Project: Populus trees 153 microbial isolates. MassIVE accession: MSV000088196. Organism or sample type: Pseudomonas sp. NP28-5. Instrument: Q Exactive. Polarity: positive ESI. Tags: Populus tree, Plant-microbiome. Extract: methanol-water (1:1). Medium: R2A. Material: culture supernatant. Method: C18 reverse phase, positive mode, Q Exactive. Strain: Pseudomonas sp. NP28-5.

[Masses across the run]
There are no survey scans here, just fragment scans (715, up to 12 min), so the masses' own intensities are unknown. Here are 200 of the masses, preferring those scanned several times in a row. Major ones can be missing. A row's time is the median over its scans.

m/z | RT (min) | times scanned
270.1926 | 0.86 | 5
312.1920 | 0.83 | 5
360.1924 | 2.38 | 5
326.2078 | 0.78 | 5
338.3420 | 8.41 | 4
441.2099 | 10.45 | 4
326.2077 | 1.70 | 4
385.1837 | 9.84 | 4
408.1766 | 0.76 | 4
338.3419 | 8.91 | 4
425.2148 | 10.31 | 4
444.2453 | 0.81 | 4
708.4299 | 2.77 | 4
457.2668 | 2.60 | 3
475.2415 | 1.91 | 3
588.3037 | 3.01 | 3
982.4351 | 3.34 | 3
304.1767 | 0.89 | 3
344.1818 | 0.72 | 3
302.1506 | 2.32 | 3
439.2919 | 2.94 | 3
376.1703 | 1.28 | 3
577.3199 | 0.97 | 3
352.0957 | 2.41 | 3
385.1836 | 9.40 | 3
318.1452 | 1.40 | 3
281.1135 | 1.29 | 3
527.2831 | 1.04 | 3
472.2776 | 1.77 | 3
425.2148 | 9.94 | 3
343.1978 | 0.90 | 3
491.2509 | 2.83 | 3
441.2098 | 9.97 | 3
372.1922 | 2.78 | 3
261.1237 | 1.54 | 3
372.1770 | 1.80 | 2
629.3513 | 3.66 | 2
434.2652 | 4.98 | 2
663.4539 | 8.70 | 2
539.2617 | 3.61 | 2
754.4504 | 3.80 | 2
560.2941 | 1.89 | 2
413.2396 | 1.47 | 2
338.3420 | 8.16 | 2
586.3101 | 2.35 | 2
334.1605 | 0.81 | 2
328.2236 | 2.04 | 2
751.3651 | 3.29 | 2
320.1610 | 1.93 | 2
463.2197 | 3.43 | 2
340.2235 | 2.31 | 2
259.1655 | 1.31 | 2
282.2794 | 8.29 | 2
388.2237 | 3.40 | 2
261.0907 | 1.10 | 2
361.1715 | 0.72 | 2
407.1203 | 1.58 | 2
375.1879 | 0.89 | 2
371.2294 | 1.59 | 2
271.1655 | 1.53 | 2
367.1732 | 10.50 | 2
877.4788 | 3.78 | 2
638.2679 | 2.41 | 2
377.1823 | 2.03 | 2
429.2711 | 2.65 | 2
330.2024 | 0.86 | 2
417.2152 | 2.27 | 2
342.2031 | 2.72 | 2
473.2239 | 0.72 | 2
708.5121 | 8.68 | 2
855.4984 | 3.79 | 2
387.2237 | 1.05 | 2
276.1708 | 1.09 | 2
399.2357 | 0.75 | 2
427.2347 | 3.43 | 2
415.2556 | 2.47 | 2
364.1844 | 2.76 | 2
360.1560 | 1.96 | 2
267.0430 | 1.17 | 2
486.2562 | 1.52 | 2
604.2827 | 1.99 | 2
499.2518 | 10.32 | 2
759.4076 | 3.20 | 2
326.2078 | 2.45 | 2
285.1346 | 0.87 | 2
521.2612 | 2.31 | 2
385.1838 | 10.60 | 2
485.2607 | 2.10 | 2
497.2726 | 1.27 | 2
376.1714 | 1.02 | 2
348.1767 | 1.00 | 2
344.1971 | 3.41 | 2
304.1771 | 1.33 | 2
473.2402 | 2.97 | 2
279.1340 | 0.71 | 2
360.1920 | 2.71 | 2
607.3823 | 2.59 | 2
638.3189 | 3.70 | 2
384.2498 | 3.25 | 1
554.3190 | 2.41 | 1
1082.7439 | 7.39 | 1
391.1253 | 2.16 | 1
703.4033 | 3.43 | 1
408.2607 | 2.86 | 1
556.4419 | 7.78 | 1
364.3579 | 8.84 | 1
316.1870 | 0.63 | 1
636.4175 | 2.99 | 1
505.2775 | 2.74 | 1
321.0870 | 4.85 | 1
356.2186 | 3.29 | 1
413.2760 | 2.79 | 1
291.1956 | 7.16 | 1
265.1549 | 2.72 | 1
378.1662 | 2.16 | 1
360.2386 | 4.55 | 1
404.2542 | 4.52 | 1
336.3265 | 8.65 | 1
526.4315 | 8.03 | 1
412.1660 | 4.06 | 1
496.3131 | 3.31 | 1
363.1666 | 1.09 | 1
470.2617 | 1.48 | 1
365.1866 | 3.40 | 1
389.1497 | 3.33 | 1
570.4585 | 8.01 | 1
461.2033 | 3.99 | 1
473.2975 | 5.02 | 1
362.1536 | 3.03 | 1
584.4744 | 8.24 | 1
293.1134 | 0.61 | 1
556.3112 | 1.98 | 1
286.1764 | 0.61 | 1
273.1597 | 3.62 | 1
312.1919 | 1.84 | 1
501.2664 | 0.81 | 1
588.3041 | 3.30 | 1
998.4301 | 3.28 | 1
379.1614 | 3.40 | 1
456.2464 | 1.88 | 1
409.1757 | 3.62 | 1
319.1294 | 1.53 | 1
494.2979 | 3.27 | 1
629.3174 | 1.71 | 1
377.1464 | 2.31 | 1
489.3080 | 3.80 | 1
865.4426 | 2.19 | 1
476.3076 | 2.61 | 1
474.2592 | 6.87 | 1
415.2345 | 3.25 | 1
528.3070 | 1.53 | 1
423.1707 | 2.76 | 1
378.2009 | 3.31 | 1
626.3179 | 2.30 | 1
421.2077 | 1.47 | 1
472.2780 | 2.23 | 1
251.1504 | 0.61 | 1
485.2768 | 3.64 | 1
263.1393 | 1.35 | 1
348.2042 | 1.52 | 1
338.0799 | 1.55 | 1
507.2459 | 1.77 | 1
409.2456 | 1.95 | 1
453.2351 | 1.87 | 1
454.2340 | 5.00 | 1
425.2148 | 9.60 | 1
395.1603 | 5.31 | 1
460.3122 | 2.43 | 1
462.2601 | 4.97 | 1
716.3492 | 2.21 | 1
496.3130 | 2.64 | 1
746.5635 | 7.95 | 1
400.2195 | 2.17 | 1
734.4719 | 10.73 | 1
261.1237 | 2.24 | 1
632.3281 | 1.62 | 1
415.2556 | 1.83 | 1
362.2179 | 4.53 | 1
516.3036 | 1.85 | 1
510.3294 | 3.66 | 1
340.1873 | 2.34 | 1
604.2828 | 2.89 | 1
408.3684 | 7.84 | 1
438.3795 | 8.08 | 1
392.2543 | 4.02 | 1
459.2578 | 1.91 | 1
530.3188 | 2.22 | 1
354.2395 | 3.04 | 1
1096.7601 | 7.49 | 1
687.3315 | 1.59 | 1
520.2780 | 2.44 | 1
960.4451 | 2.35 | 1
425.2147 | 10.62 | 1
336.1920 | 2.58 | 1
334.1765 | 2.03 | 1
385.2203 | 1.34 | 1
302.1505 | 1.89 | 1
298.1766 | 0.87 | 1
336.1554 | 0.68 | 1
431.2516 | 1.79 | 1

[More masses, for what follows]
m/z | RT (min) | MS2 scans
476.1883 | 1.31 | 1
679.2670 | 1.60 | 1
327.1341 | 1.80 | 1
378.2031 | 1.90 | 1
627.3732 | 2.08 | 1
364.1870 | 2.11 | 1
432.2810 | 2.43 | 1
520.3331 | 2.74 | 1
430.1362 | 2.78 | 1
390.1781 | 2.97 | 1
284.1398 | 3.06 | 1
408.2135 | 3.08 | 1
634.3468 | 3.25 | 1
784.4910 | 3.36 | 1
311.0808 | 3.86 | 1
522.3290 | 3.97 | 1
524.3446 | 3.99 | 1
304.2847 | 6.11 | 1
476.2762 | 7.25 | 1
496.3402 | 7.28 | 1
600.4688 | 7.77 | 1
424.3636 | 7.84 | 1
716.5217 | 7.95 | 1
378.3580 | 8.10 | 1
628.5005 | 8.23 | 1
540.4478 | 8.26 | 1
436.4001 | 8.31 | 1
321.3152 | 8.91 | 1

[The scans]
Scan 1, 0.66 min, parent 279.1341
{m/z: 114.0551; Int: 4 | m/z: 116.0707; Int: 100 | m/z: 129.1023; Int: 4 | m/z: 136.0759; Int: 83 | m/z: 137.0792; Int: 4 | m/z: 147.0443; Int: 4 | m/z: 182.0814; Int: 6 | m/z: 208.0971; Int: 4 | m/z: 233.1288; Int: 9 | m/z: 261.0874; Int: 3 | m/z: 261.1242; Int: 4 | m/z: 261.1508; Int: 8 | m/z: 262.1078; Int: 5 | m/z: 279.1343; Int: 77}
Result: C14H18N2O4, [M+H]+: tyrosyl-proline or an isomer (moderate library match). NC(Cc1ccc(O)cc1)C(=O)N1CCCC1C(=O)O. (Organic acids and derivatives > Carboxylic acids and derivatives).
Peak assignments:
- 114.0551 C5H8NO2+ (C9H11NO2 lost)
- 116.0707 C5H10NO2+ (C9H9NO2 lost)
- 136.0759 C8H10NO+ (C6H9NO3 lost)
- 147.0443 C9H7O2+ (C5H12N2O2 lost)
- 262.1078 C14H16NO4+ (NH3 lost)
- 279.1343 C14H19N2O4+ precursor

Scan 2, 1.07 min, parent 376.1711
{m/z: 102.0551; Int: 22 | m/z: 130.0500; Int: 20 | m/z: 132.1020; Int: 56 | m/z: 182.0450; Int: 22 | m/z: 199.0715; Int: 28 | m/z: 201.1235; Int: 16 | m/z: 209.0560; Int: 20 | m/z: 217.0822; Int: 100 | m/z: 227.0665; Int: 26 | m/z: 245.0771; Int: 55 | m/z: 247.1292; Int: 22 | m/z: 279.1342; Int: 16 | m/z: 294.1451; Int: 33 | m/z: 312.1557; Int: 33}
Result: Tentatively Asp-Glu-Ile, CCC(C)C(NC(=O)C(CCC(=O)O)NC(=O)C(N)CC(=O)O)C(=O)O or a related isomer (C15H25N3O8, [M+H]+). Confidence 0.51.
Peak assignments:
- 102.0551 C4H8NO2+
- 130.0500 C5H8NO3+
- 132.1020 C6H14NO2+
- 182.0450 C8H8NO4+ (C7H18N2O4 lost)
- 199.0715 C8H11N2O4+ (C7H15NO4 lost)
- 201.1235 C9H17N2O3+ (C6H9NO5 lost)
- 217.0822 C8H13N2O5+ (C7H13NO3 lost)
- 227.0665 C9H11N2O5+ (C6H15NO3 lost)
- 245.0771 C9H13N2O6+ (C6H13NO2 lost)
- 247.1292 C10H19N2O5+ (C5H7NO3 lost)
- 279.1342 C14H19N2O4+
- 294.1451 C14H20N3O4+
- 312.1557 C14H22N3O5+ (CH2O2 + H2O lost)

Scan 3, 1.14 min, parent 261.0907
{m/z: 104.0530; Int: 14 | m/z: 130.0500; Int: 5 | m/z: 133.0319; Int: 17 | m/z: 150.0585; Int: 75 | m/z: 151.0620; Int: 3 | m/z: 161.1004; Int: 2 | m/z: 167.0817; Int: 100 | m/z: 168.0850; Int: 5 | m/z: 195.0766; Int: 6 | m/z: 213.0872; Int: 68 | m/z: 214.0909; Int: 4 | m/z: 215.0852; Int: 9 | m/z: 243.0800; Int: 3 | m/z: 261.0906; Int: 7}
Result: Putatively PyroGlu-Met (C10H16N2O4S, [M+H]+): CSCCC(NC(=O)C1CCC(=O)N1)C(=O)O. Belongs to Carboxylic acids and derivatives.
Peak assignments:
- 104.0530 C4H10NS+ (C6H7NO4 lost)
- 130.0500 C5H8NO3+ (C5H9NOS lost)
- 133.0319 C5H9O2S+ (C5H8N2O2 lost)
- 150.0585 C5H12NO2S+ (C5H5NO2 lost)
- 167.0817 C8H11N2O2+ (C2H6O2S lost)
- 195.0766 C9H11N2O3+
- 213.0872 C9H13N2O4+ (CH4S lost)
- 215.0852 C9H15N2O2S+ (CH2O2 lost)
- 243.0800 C10H15N2O3S+ (H2O lost)
- 261.0906 C10H17N2O4S+ precursor

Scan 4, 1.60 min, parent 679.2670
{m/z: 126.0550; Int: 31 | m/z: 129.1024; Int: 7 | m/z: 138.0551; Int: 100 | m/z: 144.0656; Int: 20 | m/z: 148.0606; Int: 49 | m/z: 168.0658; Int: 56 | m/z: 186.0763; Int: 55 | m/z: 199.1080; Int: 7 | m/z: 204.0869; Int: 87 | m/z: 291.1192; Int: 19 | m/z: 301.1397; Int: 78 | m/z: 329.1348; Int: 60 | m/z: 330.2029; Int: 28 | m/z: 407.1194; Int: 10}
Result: Level 2: (NAG)(anNAM)-Ae | C27H42N4O16 | [M+H]+ | CC(=O)NC1C(OC2C3COC(O3)C(NC(C)=O)C2OC(C)C(=O)NC(C)C(=O)NC(CCC(=O)O)C(=O)O)OC(CO)C(O)C1O. Compound class: Organic acids and derivatives > Carboxylic acids and derivatives.
Peak assignments:
- 126.0550 C6H8NO2+
- 138.0551 C7H8NO2+
- 144.0656 C6H10NO3+
- 148.0606 C5H10NO4+
- 168.0658 C8H10NO3+
- 186.0763 C8H12NO4+
- 204.0869 C8H14NO5+ HexNAc oxonium
- 291.1192 C11H19N2O7+
- 301.1397 C13H21N2O6+
- 329.1348 C14H21N2O7+

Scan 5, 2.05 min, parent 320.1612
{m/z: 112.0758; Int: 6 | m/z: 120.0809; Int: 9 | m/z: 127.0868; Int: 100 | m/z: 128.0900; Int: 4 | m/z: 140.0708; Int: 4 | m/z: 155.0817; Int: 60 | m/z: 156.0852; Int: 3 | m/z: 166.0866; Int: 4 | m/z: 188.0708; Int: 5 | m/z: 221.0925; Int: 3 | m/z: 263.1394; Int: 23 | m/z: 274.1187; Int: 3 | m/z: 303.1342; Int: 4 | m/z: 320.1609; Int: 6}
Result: Likely Gly-Pro-Phe, NCC(=O)N1CCCC1C(=O)NC(Cc1ccccc1)C(=O)O or a close isomer (C16H21N3O4, [M+H]+). Confidence 0.74. Class: Polypeptides.
Peak assignments:
- 112.0758 C6H10NO+
- 120.0809 C8H10N+
- 127.0868 C6H11N2O+ (C10H11NO3 lost)
- 140.0708 C7H10NO2+ (C9H12N2O2 lost)
- 155.0817 C7H11N2O2+ (C9H11NO2 lost)
- 166.0866 C9H12NO2+ (C7H10N2O2 lost)
- 188.0708 C11H10NO2+ (C5H12N2O2 lost)
- 263.1394 C14H19N2O3+ (C2H3NO lost)
- 303.1342 C16H19N2O4+ (NH3 lost)
- 320.1609 C16H22N3O4+ precursor

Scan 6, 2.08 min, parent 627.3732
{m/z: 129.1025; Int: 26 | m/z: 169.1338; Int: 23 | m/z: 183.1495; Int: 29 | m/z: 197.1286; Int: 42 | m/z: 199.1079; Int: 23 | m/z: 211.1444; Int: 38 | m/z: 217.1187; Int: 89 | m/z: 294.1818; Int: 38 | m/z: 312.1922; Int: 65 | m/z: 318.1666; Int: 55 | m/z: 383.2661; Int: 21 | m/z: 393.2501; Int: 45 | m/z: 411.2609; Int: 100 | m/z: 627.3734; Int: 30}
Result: Tentatively CCC(C)C(NC(=O)C1CCCN1C(=O)C(N)C(C)C)C(=O)NC(C(=O)N1CCCC1C(=O)NC(C(=O)O)C(C)O)C(C)O or a related isomer (C29H50N6O9, [M+H]+). Confidence 0.52. Class: Polypeptides.
Peak assignments:
- 169.1338 C9H17N2O+
- 183.1495 C10H19N2O+
- 197.1286 C10H17N2O2+
- 199.1079 C9H15N2O3+
- 211.1444 C11H19N2O2+
- 217.1187 C9H17N2O4+
- 294.1818 C15H24N3O3+
- 312.1922 C15H26N3O4+
- 318.1666 C13H24N3O6+
- 383.2661 C19H35N4O4+
- 627.3734 C29H51N6O9+ precursor
Possible structures for C29H50N6O9 [M+H]+ (probability):
- CCC(C)C(NC(=O)C1CCCN1C(=O)C(N)C(C)C)C(=O)NC(C(=O)N1CCCC1C(=O)NC(C(=O)O)C(C)O)C(C)O 0.38
- CC(C)CC(NC(=O)C1CCCN1C(=O)C(N)C(C)C)C(=O)NC(C(=O)N1CCCC1C(=O)NC(C(=O)O)C(C)O)C(C)O (in silico) 0.04
- other 0.58

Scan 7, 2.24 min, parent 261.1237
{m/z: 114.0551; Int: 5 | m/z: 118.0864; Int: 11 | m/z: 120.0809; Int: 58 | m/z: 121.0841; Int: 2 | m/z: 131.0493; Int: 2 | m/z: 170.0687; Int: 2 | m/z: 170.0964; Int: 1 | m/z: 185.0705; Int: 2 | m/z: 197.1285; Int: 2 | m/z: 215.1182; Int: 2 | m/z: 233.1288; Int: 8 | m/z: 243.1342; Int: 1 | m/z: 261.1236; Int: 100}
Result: Formula C14H16N2O3, ion [M+H]+. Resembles cyclo(Phe-4-Hyp) (O=C1NC(Cc2ccccc2)C(=O)N2CC(O)CC12) but not peak for peak; possibly an isomer. Class: Organic acids and derivatives / Carboxylic acids and derivatives.
Peak assignments:
- 114.0551 C5H8NO2+ (C9H9NO lost)
- 120.0809 C8H10N+ (C6H7NO3 lost)
- 131.0493 C9H7O+ (C5H10N2O2 lost)
- 215.1182 C13H15N2O+ (CH2O2 lost)
- 233.1288 C13H17N2O2+ (CO lost)
- 261.1236 C14H17N2O3+ precursor

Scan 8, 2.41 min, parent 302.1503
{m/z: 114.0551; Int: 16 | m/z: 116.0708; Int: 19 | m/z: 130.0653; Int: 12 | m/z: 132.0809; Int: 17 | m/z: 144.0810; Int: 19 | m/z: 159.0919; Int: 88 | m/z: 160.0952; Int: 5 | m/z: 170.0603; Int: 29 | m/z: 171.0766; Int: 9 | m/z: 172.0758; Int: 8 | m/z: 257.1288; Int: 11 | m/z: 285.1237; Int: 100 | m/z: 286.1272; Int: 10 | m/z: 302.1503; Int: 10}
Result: Level 3: C16H19N3O3 | [M+H]+ | trp-pro or isomer | NC(Cc1c[nH]c2ccccc12)C(=O)N1CCCC1C(=O)O. (Organic acids and derivatives > Carboxylic acids and derivatives).
Peak assignments:
- 132.0809 C9H10N+ (C7H10N2O3 lost)
- 144.0810 C10H10N+ (C6H10N2O3 lost)
- 159.0919 C10H11N2+ (C6H9NO3 lost)
- 170.0603 C11H8NO+ (C5H12N2O2 lost)
- 257.1288 C15H17N2O2+ (CH3NO lost)
- 285.1237 C16H17N2O3+ (NH3 lost)
- 302.1503 C16H20N3O3+ precursor

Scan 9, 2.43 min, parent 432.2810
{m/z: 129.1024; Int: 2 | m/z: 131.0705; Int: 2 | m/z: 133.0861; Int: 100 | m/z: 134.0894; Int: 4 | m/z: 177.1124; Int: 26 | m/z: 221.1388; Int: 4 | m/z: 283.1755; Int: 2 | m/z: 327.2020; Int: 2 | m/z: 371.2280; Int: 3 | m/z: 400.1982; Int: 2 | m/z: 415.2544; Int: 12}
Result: Nonaethylene glycol, OCCOCCOCCOCCOCCOCCOCCOCCOCCO; C18H38O10, [M+NH4]+. No standard was run. Confidence 0.92. Class: Organooxygen compounds.
Peak assignments:
- 133.0861 C6H13O3+
- 177.1124 C8H17O4+
- 415.2544 C18H39O10+ (NH3 lost)
Possible structures for C18H38O10 [M+NH4]+ (probability):
- Nonaethylene glycol, OCCOCCOCCOCCOCCOCCOCCOCCOCCO 0.92
- other 0.08

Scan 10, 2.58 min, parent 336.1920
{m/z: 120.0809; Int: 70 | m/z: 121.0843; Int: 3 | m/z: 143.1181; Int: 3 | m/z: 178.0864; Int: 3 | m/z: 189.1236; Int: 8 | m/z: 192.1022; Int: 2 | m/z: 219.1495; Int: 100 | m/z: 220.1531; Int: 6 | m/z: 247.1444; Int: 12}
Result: Tentatively Phe-Val-Ala, CC(NC(=O)C(NC(=O)C(N)Cc1ccccc1)C(C)C)C(=O)O or a related isomer (C17H25N3O4, [M+H]+). Confidence 0.51.
Peak assignments:
- 120.0809 C8H10N+
- 189.1236 C8H17N2O3+ (C9H9NO lost)
- 219.1495 C13H19N2O+ (C4H7NO3 lost)
- 247.1444 C14H19N2O2+ (C3H7NO2 lost)
Possible structures for C17H25N3O4 [M+H]+ (probability):
- Phe-Val-Ala, CC(NC(=O)C(NC(=O)C(N)Cc1ccccc1)C(C)C)C(=O)O 0.21
- other 0.79

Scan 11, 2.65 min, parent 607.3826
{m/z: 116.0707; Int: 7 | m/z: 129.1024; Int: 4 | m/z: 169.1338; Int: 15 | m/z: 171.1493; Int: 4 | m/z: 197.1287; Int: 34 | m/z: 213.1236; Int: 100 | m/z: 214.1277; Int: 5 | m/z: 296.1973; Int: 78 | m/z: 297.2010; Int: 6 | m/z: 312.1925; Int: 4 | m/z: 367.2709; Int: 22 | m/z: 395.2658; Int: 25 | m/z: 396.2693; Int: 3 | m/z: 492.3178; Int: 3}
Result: Tentatively CC(C)C(NC(=O)C1CCCN1)C(=O)NC(C(=O)NC(C(=O)N1CCCC1C(=O)N1CCCC1C(=O)O)C(C)C)C(C)C or a related isomer (C30H50N6O7, [M+H]+). Confidence 0.65. Class: Polypeptides.
Peak assignments:
- 116.0707 C5H10NO2+
- 169.1338 C9H17N2O+
- 197.1287 C10H17N2O2+
- 213.1236 C10H17N2O3+
- 296.1973 C15H26N3O3+
- 312.1925 C15H26N3O4+
- 395.2658 C20H35N4O4+

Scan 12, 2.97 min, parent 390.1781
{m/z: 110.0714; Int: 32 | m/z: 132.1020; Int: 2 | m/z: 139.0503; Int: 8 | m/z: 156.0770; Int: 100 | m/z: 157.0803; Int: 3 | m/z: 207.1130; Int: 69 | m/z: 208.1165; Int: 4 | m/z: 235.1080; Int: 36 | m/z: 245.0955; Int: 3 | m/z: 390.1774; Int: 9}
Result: Tentatively NC(CO)C(=O)NC(Cc1ccccc1)C(=O)NC(Cc1cnc[nH]1)C(=O)O or a related isomer (C18H23N5O5, [M+H]+). Confidence 0.51. Class: Polypeptides.
Peak assignments:
- 110.0714 C5H8N3+
- 139.0503 C6H7N2O2+
- 156.0770 C6H10N3O2+
- 207.1130 C11H15N2O2+ (C7H9N3O3 lost)
- 235.1080 C12H15N2O3+ (C6H9N3O2 lost)
- 390.1774 C18H24N5O5+ precursor
Possible structures for C18H23N5O5 [M+H]+ (probability):
- NC(CO)C(=O)NC(Cc1ccccc1)C(=O)NC(Cc1cnc[nH]1)C(=O)O 0.18
- other 0.82

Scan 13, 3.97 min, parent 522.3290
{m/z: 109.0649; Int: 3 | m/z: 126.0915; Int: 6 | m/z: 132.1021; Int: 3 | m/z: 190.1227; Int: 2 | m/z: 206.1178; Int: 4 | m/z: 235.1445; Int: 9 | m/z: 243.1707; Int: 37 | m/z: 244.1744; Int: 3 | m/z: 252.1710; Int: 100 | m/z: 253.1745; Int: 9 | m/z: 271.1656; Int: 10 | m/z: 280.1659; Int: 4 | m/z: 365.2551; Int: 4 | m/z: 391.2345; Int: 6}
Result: Tentatively Syringolin F, CCC(C)C(NC(=O)NC(C(=O)NC1C=CCCNC(=O)C=CC(C(C)C)NC1=O)C(C)CC)C(=O)O or a related isomer (C26H43N5O6, [M+H]+). Confidence 0.52. Class: Carboxylic acids and derivatives.
Peak assignments:
- 126.0915 C7H12NO+
- 235.1445 C13H19N2O2+
- 243.1707 C12H23N2O3+
- 252.1710 C13H22N3O2+
- 271.1656 C13H23N2O4+
- 280.1659 C14H22N3O3+
- 391.2345 C20H31N4O4+ (C6H13NO2 lost)
Possible structures for C26H43N5O6 [M+H]+ (probability):
- Syringolin F, CCC(C)C(NC(=O)NC(C(=O)NC1C=CCCNC(=O)C=CC(C(C)C)NC1=O)C(C)CC)C(=O)O 0.18
- other 0.82

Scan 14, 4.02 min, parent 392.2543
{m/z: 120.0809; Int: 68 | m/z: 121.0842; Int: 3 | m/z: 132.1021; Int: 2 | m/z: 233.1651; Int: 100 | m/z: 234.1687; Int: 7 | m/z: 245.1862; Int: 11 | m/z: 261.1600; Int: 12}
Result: Tentatively Phe-Leu-Leu, CC(C)CC(NC(=O)C(CC(C)C)NC(=O)C(N)Cc1ccccc1)C(=O)O or a related isomer (C21H33N3O4, [M+H]+). Confidence 0.53. Class: Polypeptides.
Peak assignments:
- 120.0809 C8H10N+
- 233.1651 C14H21N2O+ (C7H13NO3 lost)
- 245.1862 C12H25N2O3+ (C9H9NO lost)
- 261.1600 C15H21N2O2+ (C6H13NO2 lost)
Possible structures for C21H33N3O4 [M+H]+ (probability):
- Phe-Leu-Leu, CC(C)CC(NC(=O)C(CC(C)C)NC(=O)C(N)Cc1ccccc1)C(=O)O 0.34
- Phe-Leu-Ile, CCC(C)C(NC(=O)C(CC(C)C)NC(=O)C(N)Cc1ccccc1)C(=O)O 0.14
- Phe-Ile-Leu, CCC(C)C(NC(=O)C(N)Cc1ccccc1)C(=O)NC(CC(C)C)C(=O)O 0.08
- Phe-Ile-Ile, CCC(C)C(NC(=O)C(NC(=O)C(N)Cc1ccccc1)C(C)CC)C(=O)O 0.05
- other 0.39

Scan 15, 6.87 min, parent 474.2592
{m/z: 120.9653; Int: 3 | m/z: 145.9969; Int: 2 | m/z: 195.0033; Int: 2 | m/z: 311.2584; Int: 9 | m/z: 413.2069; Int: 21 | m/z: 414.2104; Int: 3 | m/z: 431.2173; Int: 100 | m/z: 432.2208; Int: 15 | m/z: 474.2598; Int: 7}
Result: Tentatively the lipid LPE 16:1 (C21H42NO7P, [M+Na]+). Confidence 0.52.
Peak assignments:
- 311.2584 C19H35O3+ (C2H7NNaO4P lost)
- 413.2069 C19H35NaO6P+ (C2H7NO lost)
- 431.2173 C19H37NaO7P+ (C2H5N lost)
- 474.2598 C21H42NNaO7P+ precursor

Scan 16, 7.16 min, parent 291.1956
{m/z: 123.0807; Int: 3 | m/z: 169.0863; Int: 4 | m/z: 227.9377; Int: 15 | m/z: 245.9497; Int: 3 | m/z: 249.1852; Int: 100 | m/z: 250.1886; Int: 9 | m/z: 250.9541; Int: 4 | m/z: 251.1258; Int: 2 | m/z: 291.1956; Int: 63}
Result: Tentatively Octinoxate, CCCCC(CC)COC(=O)C=Cc1ccc(OC)cc1 or a related isomer (C18H26O3, [M+H]+). Confidence 0.63.
Peak assignments:
- 169.0863 C9H13O3+ (C9H14 lost)
- 249.1852 C16H25O2+ (C2H2O lost)
- 291.1956 C18H27O3+ precursor
Possible structures for C18H26O3 [M+H]+ (probability):
- Octinoxate, CCCCC(CC)COC(=O)C=Cc1ccc(OC)cc1 0.43
- other 0.57

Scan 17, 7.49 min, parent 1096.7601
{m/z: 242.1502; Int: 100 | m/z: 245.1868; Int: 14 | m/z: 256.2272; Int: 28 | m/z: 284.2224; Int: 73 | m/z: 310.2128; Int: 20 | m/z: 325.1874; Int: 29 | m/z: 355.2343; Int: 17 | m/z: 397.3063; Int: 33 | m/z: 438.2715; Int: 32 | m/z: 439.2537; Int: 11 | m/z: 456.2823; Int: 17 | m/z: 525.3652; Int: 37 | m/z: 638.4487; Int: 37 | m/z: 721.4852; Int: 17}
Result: Tentatively Syringafactin C, CCCCCCCC(O)CC(=O)NC(CC(C)C)C(=O)NC(CC(C)C)C(=O)NC(CCC(N)=O)C(=O)NC(CC(C)C)C(=O)NC(C(=O)NC(C(=O)NC(CC(C)C)C(=O)NC(CC(C)C)C(=O)O)C(C)CC)C(C)O or a related isomer (C55H101N9O13, [M+H]+). Confidence 0.52. Class: Polypeptides.
Peak assignments:
- 242.1502 C11H20N3O3+
- 245.1868 C12H25N2O3+
- 256.2272 C15H30NO2+
- 284.2224 C16H30NO3+
- 310.2128 C16H28N3O3+
- 439.2537 C20H39O10+

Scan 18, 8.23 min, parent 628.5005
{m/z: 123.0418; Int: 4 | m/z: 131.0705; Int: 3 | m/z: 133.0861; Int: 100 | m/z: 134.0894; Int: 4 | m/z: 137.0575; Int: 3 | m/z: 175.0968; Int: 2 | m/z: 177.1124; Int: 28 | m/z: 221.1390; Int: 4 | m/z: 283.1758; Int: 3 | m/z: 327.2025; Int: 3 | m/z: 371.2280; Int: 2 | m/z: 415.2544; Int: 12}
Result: Tentatively CCCCCCCCCCCCCCOCCOCCOCCOCCOCCOCCOCCOCCOCCO or a related isomer (C32H66O10, [M+NH4]+). Confidence 0.52. Class: Organooxygen compounds.
Peak assignments:
- 133.0861 C6H13O3+
- 177.1124 C8H17O4+
- 221.1390 C10H21O5+
- 415.2544 C18H39O10+

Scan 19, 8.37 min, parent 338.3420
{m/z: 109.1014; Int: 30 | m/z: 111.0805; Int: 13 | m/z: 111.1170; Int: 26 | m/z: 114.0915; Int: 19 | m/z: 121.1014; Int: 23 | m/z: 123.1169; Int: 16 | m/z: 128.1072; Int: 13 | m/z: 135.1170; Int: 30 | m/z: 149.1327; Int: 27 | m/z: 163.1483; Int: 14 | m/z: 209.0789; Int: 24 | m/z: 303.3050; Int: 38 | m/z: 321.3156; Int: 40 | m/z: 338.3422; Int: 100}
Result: C22H43NO, [M+H]+: FA 22:1 amide or an isomer (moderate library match). Double-bond position and branching are not determined. Belongs to fatty acid amide.
Peak assignments:
- 109.1014 C8H13+
- 111.1170 C8H15+
- 114.0915 C6H12NO+
- 121.1014 C9H13+
- 123.1169 C9H15+
- 128.1072 C7H14NO+
- 135.1170 C10H15+
- 149.1327 C11H17+
- 163.1483 C12H19+
- 303.3050 C22H39+ (H2O + NH3 lost)
- 321.3156 C22H41O+ (NH3 lost)
- 338.3422 C22H44NO+ precursor

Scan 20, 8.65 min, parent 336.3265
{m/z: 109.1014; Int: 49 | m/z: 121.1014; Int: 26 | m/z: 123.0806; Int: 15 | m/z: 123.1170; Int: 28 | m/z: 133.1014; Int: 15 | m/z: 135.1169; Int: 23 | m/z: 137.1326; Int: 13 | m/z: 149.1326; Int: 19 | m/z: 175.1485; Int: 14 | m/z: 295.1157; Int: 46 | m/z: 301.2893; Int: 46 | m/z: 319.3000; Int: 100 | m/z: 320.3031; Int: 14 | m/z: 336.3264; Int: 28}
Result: Tentatively the lipid FA 22:2 amide (C22H41NO, [M+H]+). Confidence 0.69.
Peak assignments:
- 109.1014 C8H13+
- 121.1014 C9H13+
- 123.0806 C8H11O+
- 123.1170 C9H15+
- 133.1014 C10H13+
- 135.1169 C10H15+
- 137.1326 C10H17+ (C12H25NO lost)
- 149.1326 C11H17+ (C11H25NO lost)
- 175.1485 C13H19+
- 301.2893 C22H37+ (H2O + NH3 lost)
- 319.3000 C22H39O+ (NH3 lost)
- 336.3264 C22H42NO+ precursor

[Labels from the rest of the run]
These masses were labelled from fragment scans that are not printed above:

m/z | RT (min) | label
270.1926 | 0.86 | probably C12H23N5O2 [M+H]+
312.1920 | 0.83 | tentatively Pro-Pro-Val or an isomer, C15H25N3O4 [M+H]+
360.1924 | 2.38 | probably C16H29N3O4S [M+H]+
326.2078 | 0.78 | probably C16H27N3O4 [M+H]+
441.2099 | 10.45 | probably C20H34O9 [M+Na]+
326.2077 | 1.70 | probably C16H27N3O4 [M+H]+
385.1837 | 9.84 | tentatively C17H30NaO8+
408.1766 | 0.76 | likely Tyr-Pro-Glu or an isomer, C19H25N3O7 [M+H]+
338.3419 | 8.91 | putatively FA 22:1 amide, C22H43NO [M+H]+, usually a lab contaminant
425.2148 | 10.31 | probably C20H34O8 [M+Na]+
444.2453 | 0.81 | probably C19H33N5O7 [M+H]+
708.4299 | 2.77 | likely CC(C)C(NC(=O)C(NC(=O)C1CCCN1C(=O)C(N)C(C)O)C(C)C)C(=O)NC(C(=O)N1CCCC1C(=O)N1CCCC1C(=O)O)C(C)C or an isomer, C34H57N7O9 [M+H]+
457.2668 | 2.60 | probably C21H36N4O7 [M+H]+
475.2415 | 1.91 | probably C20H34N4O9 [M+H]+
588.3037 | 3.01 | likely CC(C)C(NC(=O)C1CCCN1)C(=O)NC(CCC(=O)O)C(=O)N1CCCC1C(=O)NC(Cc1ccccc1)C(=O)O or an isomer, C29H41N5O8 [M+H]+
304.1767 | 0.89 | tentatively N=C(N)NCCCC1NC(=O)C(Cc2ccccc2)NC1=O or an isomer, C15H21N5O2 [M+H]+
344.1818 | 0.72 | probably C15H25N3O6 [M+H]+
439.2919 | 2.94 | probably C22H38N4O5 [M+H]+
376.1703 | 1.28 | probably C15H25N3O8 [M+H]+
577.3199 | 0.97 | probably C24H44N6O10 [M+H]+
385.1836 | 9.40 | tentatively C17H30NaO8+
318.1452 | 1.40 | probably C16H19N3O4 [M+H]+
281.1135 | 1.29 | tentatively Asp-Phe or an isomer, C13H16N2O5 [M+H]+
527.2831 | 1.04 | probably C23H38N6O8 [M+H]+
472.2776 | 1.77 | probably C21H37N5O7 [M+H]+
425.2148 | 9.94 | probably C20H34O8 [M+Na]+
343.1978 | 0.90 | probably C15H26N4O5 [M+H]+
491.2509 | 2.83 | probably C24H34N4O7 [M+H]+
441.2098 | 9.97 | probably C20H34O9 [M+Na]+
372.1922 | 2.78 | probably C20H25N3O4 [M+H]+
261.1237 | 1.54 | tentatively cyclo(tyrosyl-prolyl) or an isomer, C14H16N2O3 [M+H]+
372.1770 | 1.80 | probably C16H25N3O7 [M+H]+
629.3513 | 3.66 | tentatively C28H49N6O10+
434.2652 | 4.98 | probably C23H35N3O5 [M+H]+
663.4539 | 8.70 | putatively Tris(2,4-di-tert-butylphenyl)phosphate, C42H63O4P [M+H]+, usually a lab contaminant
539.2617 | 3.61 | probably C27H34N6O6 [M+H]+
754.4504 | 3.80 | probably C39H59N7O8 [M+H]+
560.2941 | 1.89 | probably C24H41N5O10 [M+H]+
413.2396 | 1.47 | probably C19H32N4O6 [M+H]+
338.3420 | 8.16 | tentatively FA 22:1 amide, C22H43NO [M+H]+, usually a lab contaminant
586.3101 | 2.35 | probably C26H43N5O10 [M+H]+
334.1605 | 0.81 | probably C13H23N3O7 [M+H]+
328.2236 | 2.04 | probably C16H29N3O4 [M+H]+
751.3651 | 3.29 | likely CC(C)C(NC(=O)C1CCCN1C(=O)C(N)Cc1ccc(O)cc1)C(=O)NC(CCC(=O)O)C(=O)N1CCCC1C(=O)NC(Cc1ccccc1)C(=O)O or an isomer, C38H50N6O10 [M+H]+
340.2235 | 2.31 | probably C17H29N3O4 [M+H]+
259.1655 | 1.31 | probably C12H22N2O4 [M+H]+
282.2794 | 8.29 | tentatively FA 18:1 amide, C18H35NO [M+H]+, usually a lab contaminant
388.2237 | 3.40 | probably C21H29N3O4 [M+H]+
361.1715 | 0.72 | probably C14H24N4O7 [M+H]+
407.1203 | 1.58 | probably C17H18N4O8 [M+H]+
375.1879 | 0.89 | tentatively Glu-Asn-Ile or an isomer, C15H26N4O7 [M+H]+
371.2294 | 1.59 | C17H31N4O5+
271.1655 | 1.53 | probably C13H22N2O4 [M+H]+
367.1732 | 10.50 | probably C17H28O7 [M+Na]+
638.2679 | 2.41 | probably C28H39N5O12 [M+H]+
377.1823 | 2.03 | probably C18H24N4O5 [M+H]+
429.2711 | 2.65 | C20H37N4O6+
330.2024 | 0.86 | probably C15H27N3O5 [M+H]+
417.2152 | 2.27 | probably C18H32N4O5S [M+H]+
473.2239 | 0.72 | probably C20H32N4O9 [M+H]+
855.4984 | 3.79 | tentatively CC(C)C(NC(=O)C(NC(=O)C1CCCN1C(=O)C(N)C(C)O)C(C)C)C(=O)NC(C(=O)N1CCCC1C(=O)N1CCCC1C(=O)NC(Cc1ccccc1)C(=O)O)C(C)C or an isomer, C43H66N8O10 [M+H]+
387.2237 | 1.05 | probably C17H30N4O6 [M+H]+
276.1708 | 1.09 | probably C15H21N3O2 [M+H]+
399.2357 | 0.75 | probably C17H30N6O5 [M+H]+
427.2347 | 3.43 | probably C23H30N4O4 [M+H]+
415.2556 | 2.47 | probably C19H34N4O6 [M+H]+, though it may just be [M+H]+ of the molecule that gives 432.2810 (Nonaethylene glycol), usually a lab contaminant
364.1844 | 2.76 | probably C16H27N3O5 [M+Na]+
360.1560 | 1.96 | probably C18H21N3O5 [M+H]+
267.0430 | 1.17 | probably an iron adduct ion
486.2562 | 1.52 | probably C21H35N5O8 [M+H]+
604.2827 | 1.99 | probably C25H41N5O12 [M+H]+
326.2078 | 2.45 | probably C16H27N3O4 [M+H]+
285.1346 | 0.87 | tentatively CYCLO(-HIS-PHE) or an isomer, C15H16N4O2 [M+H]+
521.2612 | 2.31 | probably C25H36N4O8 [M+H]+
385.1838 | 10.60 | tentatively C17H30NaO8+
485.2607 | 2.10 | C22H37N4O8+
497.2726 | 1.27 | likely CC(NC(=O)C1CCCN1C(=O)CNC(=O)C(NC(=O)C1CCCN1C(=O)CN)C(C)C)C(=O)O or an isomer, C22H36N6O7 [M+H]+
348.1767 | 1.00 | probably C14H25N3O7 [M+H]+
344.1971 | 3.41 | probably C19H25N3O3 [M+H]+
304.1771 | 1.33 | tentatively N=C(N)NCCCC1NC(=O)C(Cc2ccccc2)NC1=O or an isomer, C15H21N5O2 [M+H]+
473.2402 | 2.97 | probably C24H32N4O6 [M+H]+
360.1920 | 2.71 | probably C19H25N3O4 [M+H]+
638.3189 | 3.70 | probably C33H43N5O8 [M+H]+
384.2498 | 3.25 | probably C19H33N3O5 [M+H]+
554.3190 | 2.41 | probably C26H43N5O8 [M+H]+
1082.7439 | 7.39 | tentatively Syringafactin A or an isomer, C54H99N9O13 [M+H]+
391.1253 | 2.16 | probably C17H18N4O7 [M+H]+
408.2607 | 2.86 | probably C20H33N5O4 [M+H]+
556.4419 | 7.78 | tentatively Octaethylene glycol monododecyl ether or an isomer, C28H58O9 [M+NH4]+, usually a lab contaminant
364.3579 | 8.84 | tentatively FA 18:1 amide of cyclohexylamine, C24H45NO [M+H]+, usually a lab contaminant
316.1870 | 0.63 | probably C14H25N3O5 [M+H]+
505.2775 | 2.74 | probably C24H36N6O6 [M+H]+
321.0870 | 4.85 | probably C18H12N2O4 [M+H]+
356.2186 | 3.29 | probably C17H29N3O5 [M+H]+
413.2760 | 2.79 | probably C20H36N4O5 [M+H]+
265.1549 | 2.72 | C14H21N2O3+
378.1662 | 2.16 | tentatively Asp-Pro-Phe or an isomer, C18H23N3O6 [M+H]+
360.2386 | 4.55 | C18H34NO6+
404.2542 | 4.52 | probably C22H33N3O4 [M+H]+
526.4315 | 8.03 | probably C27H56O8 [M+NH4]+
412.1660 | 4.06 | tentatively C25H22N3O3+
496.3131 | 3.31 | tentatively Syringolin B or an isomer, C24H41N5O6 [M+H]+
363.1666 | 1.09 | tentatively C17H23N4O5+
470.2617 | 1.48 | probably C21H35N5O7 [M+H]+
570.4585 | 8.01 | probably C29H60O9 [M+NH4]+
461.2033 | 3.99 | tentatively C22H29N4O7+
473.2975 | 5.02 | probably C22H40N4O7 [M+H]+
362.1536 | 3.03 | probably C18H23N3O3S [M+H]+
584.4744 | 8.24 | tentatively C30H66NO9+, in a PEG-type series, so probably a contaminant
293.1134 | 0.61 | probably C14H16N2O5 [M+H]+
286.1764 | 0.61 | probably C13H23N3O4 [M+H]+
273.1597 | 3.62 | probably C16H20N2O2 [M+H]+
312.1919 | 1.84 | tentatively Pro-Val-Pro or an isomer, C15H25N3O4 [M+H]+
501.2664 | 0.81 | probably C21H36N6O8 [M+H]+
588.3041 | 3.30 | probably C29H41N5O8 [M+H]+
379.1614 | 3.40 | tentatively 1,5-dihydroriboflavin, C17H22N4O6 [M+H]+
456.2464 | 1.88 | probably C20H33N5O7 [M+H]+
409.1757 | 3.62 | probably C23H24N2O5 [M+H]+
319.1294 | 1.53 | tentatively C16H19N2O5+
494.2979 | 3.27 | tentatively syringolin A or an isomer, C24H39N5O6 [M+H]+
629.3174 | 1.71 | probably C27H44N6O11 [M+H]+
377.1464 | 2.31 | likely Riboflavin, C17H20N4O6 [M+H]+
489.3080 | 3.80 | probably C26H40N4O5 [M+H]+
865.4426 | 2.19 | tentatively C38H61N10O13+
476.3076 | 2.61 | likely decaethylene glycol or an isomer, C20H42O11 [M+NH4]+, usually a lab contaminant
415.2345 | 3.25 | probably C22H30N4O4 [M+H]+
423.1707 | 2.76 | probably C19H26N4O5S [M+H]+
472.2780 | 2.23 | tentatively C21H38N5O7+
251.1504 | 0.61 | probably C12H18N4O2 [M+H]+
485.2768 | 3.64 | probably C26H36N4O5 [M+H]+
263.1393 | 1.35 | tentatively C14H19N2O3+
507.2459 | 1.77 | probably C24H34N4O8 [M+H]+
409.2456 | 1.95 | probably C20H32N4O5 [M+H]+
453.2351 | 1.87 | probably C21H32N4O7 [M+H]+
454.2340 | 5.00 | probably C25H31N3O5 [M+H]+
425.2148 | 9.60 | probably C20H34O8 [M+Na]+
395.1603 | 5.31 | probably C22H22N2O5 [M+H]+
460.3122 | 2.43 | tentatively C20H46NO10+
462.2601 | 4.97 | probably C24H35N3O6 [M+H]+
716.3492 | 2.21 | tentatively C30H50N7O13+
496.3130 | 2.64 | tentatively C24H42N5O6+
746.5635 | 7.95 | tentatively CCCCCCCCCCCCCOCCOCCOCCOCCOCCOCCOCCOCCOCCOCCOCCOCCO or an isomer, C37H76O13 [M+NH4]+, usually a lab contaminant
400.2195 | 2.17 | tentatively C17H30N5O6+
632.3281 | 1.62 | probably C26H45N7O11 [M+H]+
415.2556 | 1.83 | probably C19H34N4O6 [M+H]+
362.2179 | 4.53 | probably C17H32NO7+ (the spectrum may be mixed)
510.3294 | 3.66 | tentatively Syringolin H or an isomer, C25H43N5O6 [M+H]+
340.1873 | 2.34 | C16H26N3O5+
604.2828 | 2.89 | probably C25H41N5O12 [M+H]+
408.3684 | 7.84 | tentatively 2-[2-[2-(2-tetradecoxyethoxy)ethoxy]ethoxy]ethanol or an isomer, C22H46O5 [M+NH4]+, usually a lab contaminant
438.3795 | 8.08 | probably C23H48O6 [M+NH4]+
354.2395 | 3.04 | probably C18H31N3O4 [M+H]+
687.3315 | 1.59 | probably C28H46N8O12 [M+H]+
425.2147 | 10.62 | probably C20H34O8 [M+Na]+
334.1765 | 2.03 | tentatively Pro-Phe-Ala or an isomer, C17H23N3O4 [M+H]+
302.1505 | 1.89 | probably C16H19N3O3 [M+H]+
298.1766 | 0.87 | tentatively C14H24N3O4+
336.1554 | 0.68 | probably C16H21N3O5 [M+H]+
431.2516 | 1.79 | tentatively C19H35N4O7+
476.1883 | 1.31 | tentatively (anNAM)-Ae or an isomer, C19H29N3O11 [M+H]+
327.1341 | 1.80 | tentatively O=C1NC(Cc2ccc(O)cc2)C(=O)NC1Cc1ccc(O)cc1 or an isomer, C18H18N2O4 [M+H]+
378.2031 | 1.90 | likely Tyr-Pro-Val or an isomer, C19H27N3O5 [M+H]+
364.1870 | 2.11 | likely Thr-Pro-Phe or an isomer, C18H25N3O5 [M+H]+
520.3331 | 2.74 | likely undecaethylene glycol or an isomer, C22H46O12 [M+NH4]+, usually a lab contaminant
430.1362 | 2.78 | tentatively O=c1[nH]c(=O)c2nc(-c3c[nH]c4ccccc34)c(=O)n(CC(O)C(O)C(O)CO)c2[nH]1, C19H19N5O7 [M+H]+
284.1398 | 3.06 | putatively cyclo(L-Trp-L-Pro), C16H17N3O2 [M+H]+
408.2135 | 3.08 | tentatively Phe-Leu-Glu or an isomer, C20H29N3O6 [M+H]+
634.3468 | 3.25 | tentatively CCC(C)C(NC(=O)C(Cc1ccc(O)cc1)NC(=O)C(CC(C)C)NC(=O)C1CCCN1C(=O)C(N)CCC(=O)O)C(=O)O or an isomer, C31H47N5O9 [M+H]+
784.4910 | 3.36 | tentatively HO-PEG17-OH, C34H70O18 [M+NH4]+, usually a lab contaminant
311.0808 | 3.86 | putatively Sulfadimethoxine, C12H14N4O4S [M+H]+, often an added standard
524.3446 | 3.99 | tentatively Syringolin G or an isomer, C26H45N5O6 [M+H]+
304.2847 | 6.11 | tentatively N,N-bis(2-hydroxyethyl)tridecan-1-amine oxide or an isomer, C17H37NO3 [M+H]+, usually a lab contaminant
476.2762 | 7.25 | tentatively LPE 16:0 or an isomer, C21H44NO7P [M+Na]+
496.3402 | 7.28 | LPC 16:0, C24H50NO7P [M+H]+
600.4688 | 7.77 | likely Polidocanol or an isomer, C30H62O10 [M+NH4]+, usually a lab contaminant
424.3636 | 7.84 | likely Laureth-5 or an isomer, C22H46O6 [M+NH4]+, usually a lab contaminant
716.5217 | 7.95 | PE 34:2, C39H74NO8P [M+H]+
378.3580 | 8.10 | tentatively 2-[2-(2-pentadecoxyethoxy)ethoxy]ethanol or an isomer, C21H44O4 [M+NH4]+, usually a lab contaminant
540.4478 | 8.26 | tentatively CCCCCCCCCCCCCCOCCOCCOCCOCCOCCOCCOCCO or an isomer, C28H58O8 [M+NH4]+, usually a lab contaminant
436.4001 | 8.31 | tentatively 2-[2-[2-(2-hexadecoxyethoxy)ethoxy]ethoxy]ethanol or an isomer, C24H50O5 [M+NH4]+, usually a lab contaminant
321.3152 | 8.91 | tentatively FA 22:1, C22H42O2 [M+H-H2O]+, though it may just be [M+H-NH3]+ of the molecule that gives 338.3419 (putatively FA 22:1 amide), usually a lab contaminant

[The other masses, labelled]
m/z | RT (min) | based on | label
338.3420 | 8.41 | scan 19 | tentatively FA 22:1 amide or an isomer, C22H43NO [M+H]+, usually a lab contaminant
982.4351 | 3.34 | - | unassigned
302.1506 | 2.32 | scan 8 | tentatively trp-pro or an isomer, C16H19N3O3 [M+H]+
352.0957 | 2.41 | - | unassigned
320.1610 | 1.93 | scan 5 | likely Gly-Pro-Phe or an isomer, C16H21N3O4 [M+H]+
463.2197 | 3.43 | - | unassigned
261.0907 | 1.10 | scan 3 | putatively PyroGlu-Met, C10H16N2O4S [M+H]+
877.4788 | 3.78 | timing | probably [M+Na]+ of the molecule that gives 855.4984 (C43H66N8O10)
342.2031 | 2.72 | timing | probably [M+H]+ of the molecule that gives 364.1844 (C16H27N3O5)
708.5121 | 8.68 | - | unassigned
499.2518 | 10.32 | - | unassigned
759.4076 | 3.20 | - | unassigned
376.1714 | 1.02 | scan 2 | tentatively Asp-Glu-Ile or an isomer, C15H25N3O8 [M+H]+
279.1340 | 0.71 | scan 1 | tentatively tyrosyl-proline or an isomer, C14H18N2O4 [M+H]+
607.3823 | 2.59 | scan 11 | tentatively CC(C)C(NC(=O)C1CCCN1)C(=O)NC(C(=O)NC(C(=O)N1CCCC1C(=O)N1CCCC1C(=O)O)C(C)C)C(C)C or an isomer, C30H50N6O7 [M+H]+
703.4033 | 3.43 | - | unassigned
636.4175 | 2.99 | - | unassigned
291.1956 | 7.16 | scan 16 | tentatively Octinoxate or an isomer, C18H26O3 [M+H]+, usually a lab contaminant
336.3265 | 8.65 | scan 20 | tentatively FA 22:2 amide, C22H41NO [M+H]+, usually a lab contaminant
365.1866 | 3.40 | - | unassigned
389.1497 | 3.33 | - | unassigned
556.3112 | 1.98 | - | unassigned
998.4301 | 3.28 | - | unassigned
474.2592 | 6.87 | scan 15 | tentatively LPE 16:1, C21H42NO7P [M+Na]+
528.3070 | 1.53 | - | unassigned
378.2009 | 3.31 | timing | probably [M+Na]+ of the molecule that gives 356.2186 (C17H29N3O5)
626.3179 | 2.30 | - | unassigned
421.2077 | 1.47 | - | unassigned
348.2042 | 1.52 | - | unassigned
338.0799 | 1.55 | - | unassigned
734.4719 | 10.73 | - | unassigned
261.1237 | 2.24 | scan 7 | tentatively cyclo(Phe-4-Hyp) or an isomer, C14H16N2O3 [M+H]+
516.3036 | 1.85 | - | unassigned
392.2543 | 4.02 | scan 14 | tentatively Phe-Leu-Leu or an isomer, C21H33N3O4 [M+H]+
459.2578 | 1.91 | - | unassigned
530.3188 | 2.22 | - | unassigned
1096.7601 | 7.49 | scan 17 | tentatively Syringafactin C or an isomer, C55H101N9O13 [M+H]+
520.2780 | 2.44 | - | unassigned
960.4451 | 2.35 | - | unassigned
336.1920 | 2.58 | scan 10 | tentatively Phe-Val-Ala or an isomer, C17H25N3O4 [M+H]+
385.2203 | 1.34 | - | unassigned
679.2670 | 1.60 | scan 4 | putatively (NAG)(anNAM)-Ae, C27H42N4O16 [M+H]+
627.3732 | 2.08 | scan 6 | tentatively CCC(C)C(NC(=O)C1CCCN1C(=O)C(N)C(C)C)C(=O)NC(C(=O)N1CCCC1C(=O)NC(C(=O)O)C(C)O)C(C)O or an isomer, C29H50N6O9 [M+H]+
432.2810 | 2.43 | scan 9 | Nonaethylene glycol, C18H38O10 [M+NH4]+, usually a lab contaminant
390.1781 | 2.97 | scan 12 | tentatively NC(CO)C(=O)NC(Cc1ccccc1)C(=O)NC(Cc1cnc[nH]1)C(=O)O or an isomer, C18H23N5O5 [M+H]+
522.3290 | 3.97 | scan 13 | tentatively Syringolin F or an isomer, C26H43N5O6 [M+H]+
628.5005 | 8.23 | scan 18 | tentatively CCCCCCCCCCCCCCOCCOCCOCCOCCOCCOCCOCCOCCOCCO or an isomer, C32H66O10 [M+NH4]+, usually a lab contaminant

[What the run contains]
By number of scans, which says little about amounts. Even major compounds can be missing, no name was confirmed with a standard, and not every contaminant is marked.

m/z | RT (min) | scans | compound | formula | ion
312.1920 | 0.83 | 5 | tentatively Pro-Pro-Val or an isomer | C15H25N3O4 | [M+H]+
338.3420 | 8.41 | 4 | tentatively FA 22:1 amide or an isomer, usually a lab contaminant | C22H43NO | [M+H]+
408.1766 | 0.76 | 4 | likely Tyr-Pro-Glu or an isomer | C19H25N3O7 | [M+H]+
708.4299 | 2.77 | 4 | likely CC(C)C(NC(=O)C(NC(=O)C1CCCN1C(=O)C(N)C(C)O)C(C)C)C(=O)NC(C(=O)N1CCCC1C(=O)N1CCCC1C(=O)O)C(C)C or an isomer | C34H57N7O9 | [M+H]+
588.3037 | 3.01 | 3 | likely CC(C)C(NC(=O)C1CCCN1)C(=O)NC(CCC(=O)O)C(=O)N1CCCC1C(=O)NC(Cc1ccccc1)C(=O)O or an isomer | C29H41N5O8 | [M+H]+
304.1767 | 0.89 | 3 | tentatively N=C(N)NCCCC1NC(=O)C(Cc2ccccc2)NC1=O or an isomer | C15H21N5O2 | [M+H]+
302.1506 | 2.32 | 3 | tentatively trp-pro or an isomer | C16H19N3O3 | [M+H]+
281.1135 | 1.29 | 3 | tentatively Asp-Phe or an isomer | C13H16N2O5 | [M+H]+
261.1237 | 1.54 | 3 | tentatively cyclo(tyrosyl-prolyl) or an isomer | C14H16N2O3 | [M+H]+
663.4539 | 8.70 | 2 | putatively Tris(2,4-di-tert-butylphenyl)phosphate, usually a lab contaminant | C42H63O4P | [M+H]+
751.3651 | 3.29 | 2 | likely CC(C)C(NC(=O)C1CCCN1C(=O)C(N)Cc1ccc(O)cc1)C(=O)NC(CCC(=O)O)C(=O)N1CCCC1C(=O)NC(Cc1ccccc1)C(=O)O or an isomer | C38H50N6O10 | [M+H]+
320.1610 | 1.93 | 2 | likely Gly-Pro-Phe or an isomer | C16H21N3O4 | [M+H]+
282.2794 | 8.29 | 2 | tentatively FA 18:1 amide, usually a lab contaminant | C18H35NO | [M+H]+
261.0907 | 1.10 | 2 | putatively PyroGlu-Met | C10H16N2O4S | [M+H]+
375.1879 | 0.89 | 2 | tentatively Glu-Asn-Ile or an isomer | C15H26N4O7 | [M+H]+
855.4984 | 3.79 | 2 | tentatively CC(C)C(NC(=O)C(NC(=O)C1CCCN1C(=O)C(N)C(C)O)C(C)C)C(=O)NC(C(=O)N1CCCC1C(=O)N1CCCC1C(=O)NC(Cc1ccccc1)C(=O)O)C(C)C or an isomer | C43H66N8O10 | [M+H]+
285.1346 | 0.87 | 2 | tentatively CYCLO(-HIS-PHE) or an isomer | C15H16N4O2 | [M+H]+
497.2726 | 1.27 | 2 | likely CC(NC(=O)C1CCCN1C(=O)CNC(=O)C(NC(=O)C1CCCN1C(=O)CN)C(C)C)C(=O)O or an isomer | C22H36N6O7 | [M+H]+
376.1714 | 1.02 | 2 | tentatively Asp-Glu-Ile or an isomer | C15H25N3O8 | [M+H]+
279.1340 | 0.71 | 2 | tentatively tyrosyl-proline or an isomer | C14H18N2O4 | [M+H]+
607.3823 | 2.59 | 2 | tentatively CC(C)C(NC(=O)C1CCCN1)C(=O)NC(C(=O)NC(C(=O)N1CCCC1C(=O)N1CCCC1C(=O)O)C(C)C)C(C)C or an isomer | C30H50N6O7 | [M+H]+
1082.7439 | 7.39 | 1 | tentatively Syringafactin A or an isomer | C54H99N9O13 | [M+H]+
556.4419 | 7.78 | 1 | tentatively Octaethylene glycol monododecyl ether or an isomer, usually a lab contaminant | C28H58O9 | [M+NH4]+
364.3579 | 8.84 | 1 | tentatively FA 18:1 amide of cyclohexylamine, usually a lab contaminant | C24H45NO | [M+H]+
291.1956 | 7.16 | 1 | tentatively Octinoxate or an isomer, usually a lab contaminant | C18H26O3 | [M+H]+
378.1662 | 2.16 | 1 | tentatively Asp-Pro-Phe or an isomer | C18H23N3O6 | [M+H]+
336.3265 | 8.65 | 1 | tentatively FA 22:2 amide, usually a lab contaminant | C22H41NO | [M+H]+
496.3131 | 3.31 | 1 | tentatively Syringolin B or an isomer | C24H41N5O6 | [M+H]+
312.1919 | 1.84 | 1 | tentatively Pro-Val-Pro or an isomer | C15H25N3O4 | [M+H]+
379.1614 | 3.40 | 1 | tentatively 1,5-dihydroriboflavin | C17H22N4O6 | [M+H]+
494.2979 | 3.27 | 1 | tentatively syringolin A or an isomer | C24H39N5O6 | [M+H]+
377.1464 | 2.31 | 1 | likely Riboflavin | C17H20N4O6 | [M+H]+
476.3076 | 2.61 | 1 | likely decaethylene glycol or an isomer, usually a lab contaminant | C20H42O11 | [M+NH4]+
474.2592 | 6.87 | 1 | tentatively LPE 16:1 | C21H42NO7P | [M+Na]+
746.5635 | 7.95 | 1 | tentatively CCCCCCCCCCCCCOCCOCCOCCOCCOCCOCCOCCOCCOCCOCCOCCOCCO or an isomer, usually a lab contaminant | C37H76O13 | [M+NH4]+
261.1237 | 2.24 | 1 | tentatively cyclo(Phe-4-Hyp) or an isomer | C14H16N2O3 | [M+H]+
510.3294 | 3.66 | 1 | tentatively Syringolin H or an isomer | C25H43N5O6 | [M+H]+
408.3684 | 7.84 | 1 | tentatively 2-[2-[2-(2-tetradecoxyethoxy)ethoxy]ethoxy]ethanol or an isomer, usually a lab contaminant | C22H46O5 | [M+NH4]+
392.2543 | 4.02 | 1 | tentatively Phe-Leu-Leu or an isomer | C21H33N3O4 | [M+H]+
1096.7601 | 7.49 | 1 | tentatively Syringafactin C or an isomer | C55H101N9O13 | [M+H]+
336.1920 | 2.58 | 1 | tentatively Phe-Val-Ala or an isomer | C17H25N3O4 | [M+H]+
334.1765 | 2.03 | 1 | tentatively Pro-Phe-Ala or an isomer | C17H23N3O4 | [M+H]+
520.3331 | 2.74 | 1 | likely undecaethylene glycol or an isomer, usually a lab contaminant | C22H46O12 | [M+NH4]+
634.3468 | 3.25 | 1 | tentatively CCC(C)C(NC(=O)C(Cc1ccc(O)cc1)NC(=O)C(CC(C)C)NC(=O)C1CCCN1C(=O)C(N)CCC(=O)O)C(=O)O or an isomer | C31H47N5O9 | [M+H]+
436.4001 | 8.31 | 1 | tentatively 2-[2-[2-(2-hexadecoxyethoxy)ethoxy]ethoxy]ethanol or an isomer, usually a lab contaminant | C24H50O5 | [M+NH4]+
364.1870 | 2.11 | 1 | likely Thr-Pro-Phe or an isomer | C18H25N3O5 | [M+H]+
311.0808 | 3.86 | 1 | putatively Sulfadimethoxine, often an added standard | C12H14N4O4S | [M+H]+
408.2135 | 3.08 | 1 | tentatively Phe-Leu-Glu or an isomer | C20H29N3O6 | [M+H]+
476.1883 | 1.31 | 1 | tentatively (anNAM)-Ae or an isomer | C19H29N3O11 | [M+H]+
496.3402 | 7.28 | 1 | LPC 16:0 | C24H50NO7P | [M+H]+
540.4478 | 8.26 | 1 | tentatively CCCCCCCCCCCCCCOCCOCCOCCOCCOCCOCCOCCO or an isomer, usually a lab contaminant | C28H58O8 | [M+NH4]+
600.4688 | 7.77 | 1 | likely Polidocanol or an isomer, usually a lab contaminant | C30H62O10 | [M+NH4]+
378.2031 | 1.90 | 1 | likely Tyr-Pro-Val or an isomer | C19H27N3O5 | [M+H]+
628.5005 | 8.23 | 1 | tentatively CCCCCCCCCCCCCCOCCOCCOCCOCCOCCOCCOCCOCCOCCO or an isomer, usually a lab contaminant | C32H66O10 | [M+NH4]+
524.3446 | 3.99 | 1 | tentatively Syringolin G or an isomer | C26H45N5O6 | [M+H]+
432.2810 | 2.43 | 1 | Nonaethylene glycol, usually a lab contaminant | C18H38O10 | [M+NH4]+
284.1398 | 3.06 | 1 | putatively cyclo(L-Trp-L-Pro) | C16H17N3O2 | [M+H]+
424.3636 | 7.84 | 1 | likely Laureth-5 or an isomer, usually a lab contaminant | C22H46O6 | [M+NH4]+
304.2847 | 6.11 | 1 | tentatively N,N-bis(2-hydroxyethyl)tridecan-1-amine oxide or an isomer, usually a lab contaminant | C17H37NO3 | [M+H]+
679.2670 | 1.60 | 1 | putatively (NAG)(anNAM)-Ae | C27H42N4O16 | [M+H]+
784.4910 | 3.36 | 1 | tentatively HO-PEG17-OH, usually a lab contaminant | C34H70O18 | [M+NH4]+
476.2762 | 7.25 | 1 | tentatively LPE 16:0 or an isomer | C21H44NO7P | [M+Na]+
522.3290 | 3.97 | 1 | tentatively Syringolin F or an isomer | C26H43N5O6 | [M+H]+
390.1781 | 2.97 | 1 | tentatively NC(CO)C(=O)NC(Cc1ccccc1)C(=O)NC(Cc1cnc[nH]1)C(=O)O or an isomer | C18H23N5O5 | [M+H]+
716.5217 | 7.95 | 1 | PE 34:2 | C39H74NO8P | [M+H]+
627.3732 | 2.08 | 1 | tentatively CCC(C)C(NC(=O)C1CCCN1C(=O)C(N)C(C)C)C(=O)NC(C(=O)N1CCCC1C(=O)NC(C(=O)O)C(C)O)C(C)O or an isomer | C29H50N6O9 | [M+H]+
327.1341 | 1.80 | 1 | tentatively O=C1NC(Cc2ccc(O)cc2)C(=O)NC1Cc1ccc(O)cc1 or an isomer | C18H18N2O4 | [M+H]+
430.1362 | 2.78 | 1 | tentatively O=c1[nH]c(=O)c2nc(-c3c[nH]c4ccccc34)c(=O)n(CC(O)C(O)C(O)CO)c2[nH]1 | C19H19N5O7 | [M+H]+
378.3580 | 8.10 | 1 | tentatively 2-[2-(2-pentadecoxyethoxy)ethoxy]ethanol or an isomer, usually a lab contaminant | C21H44O4 | [M+NH4]+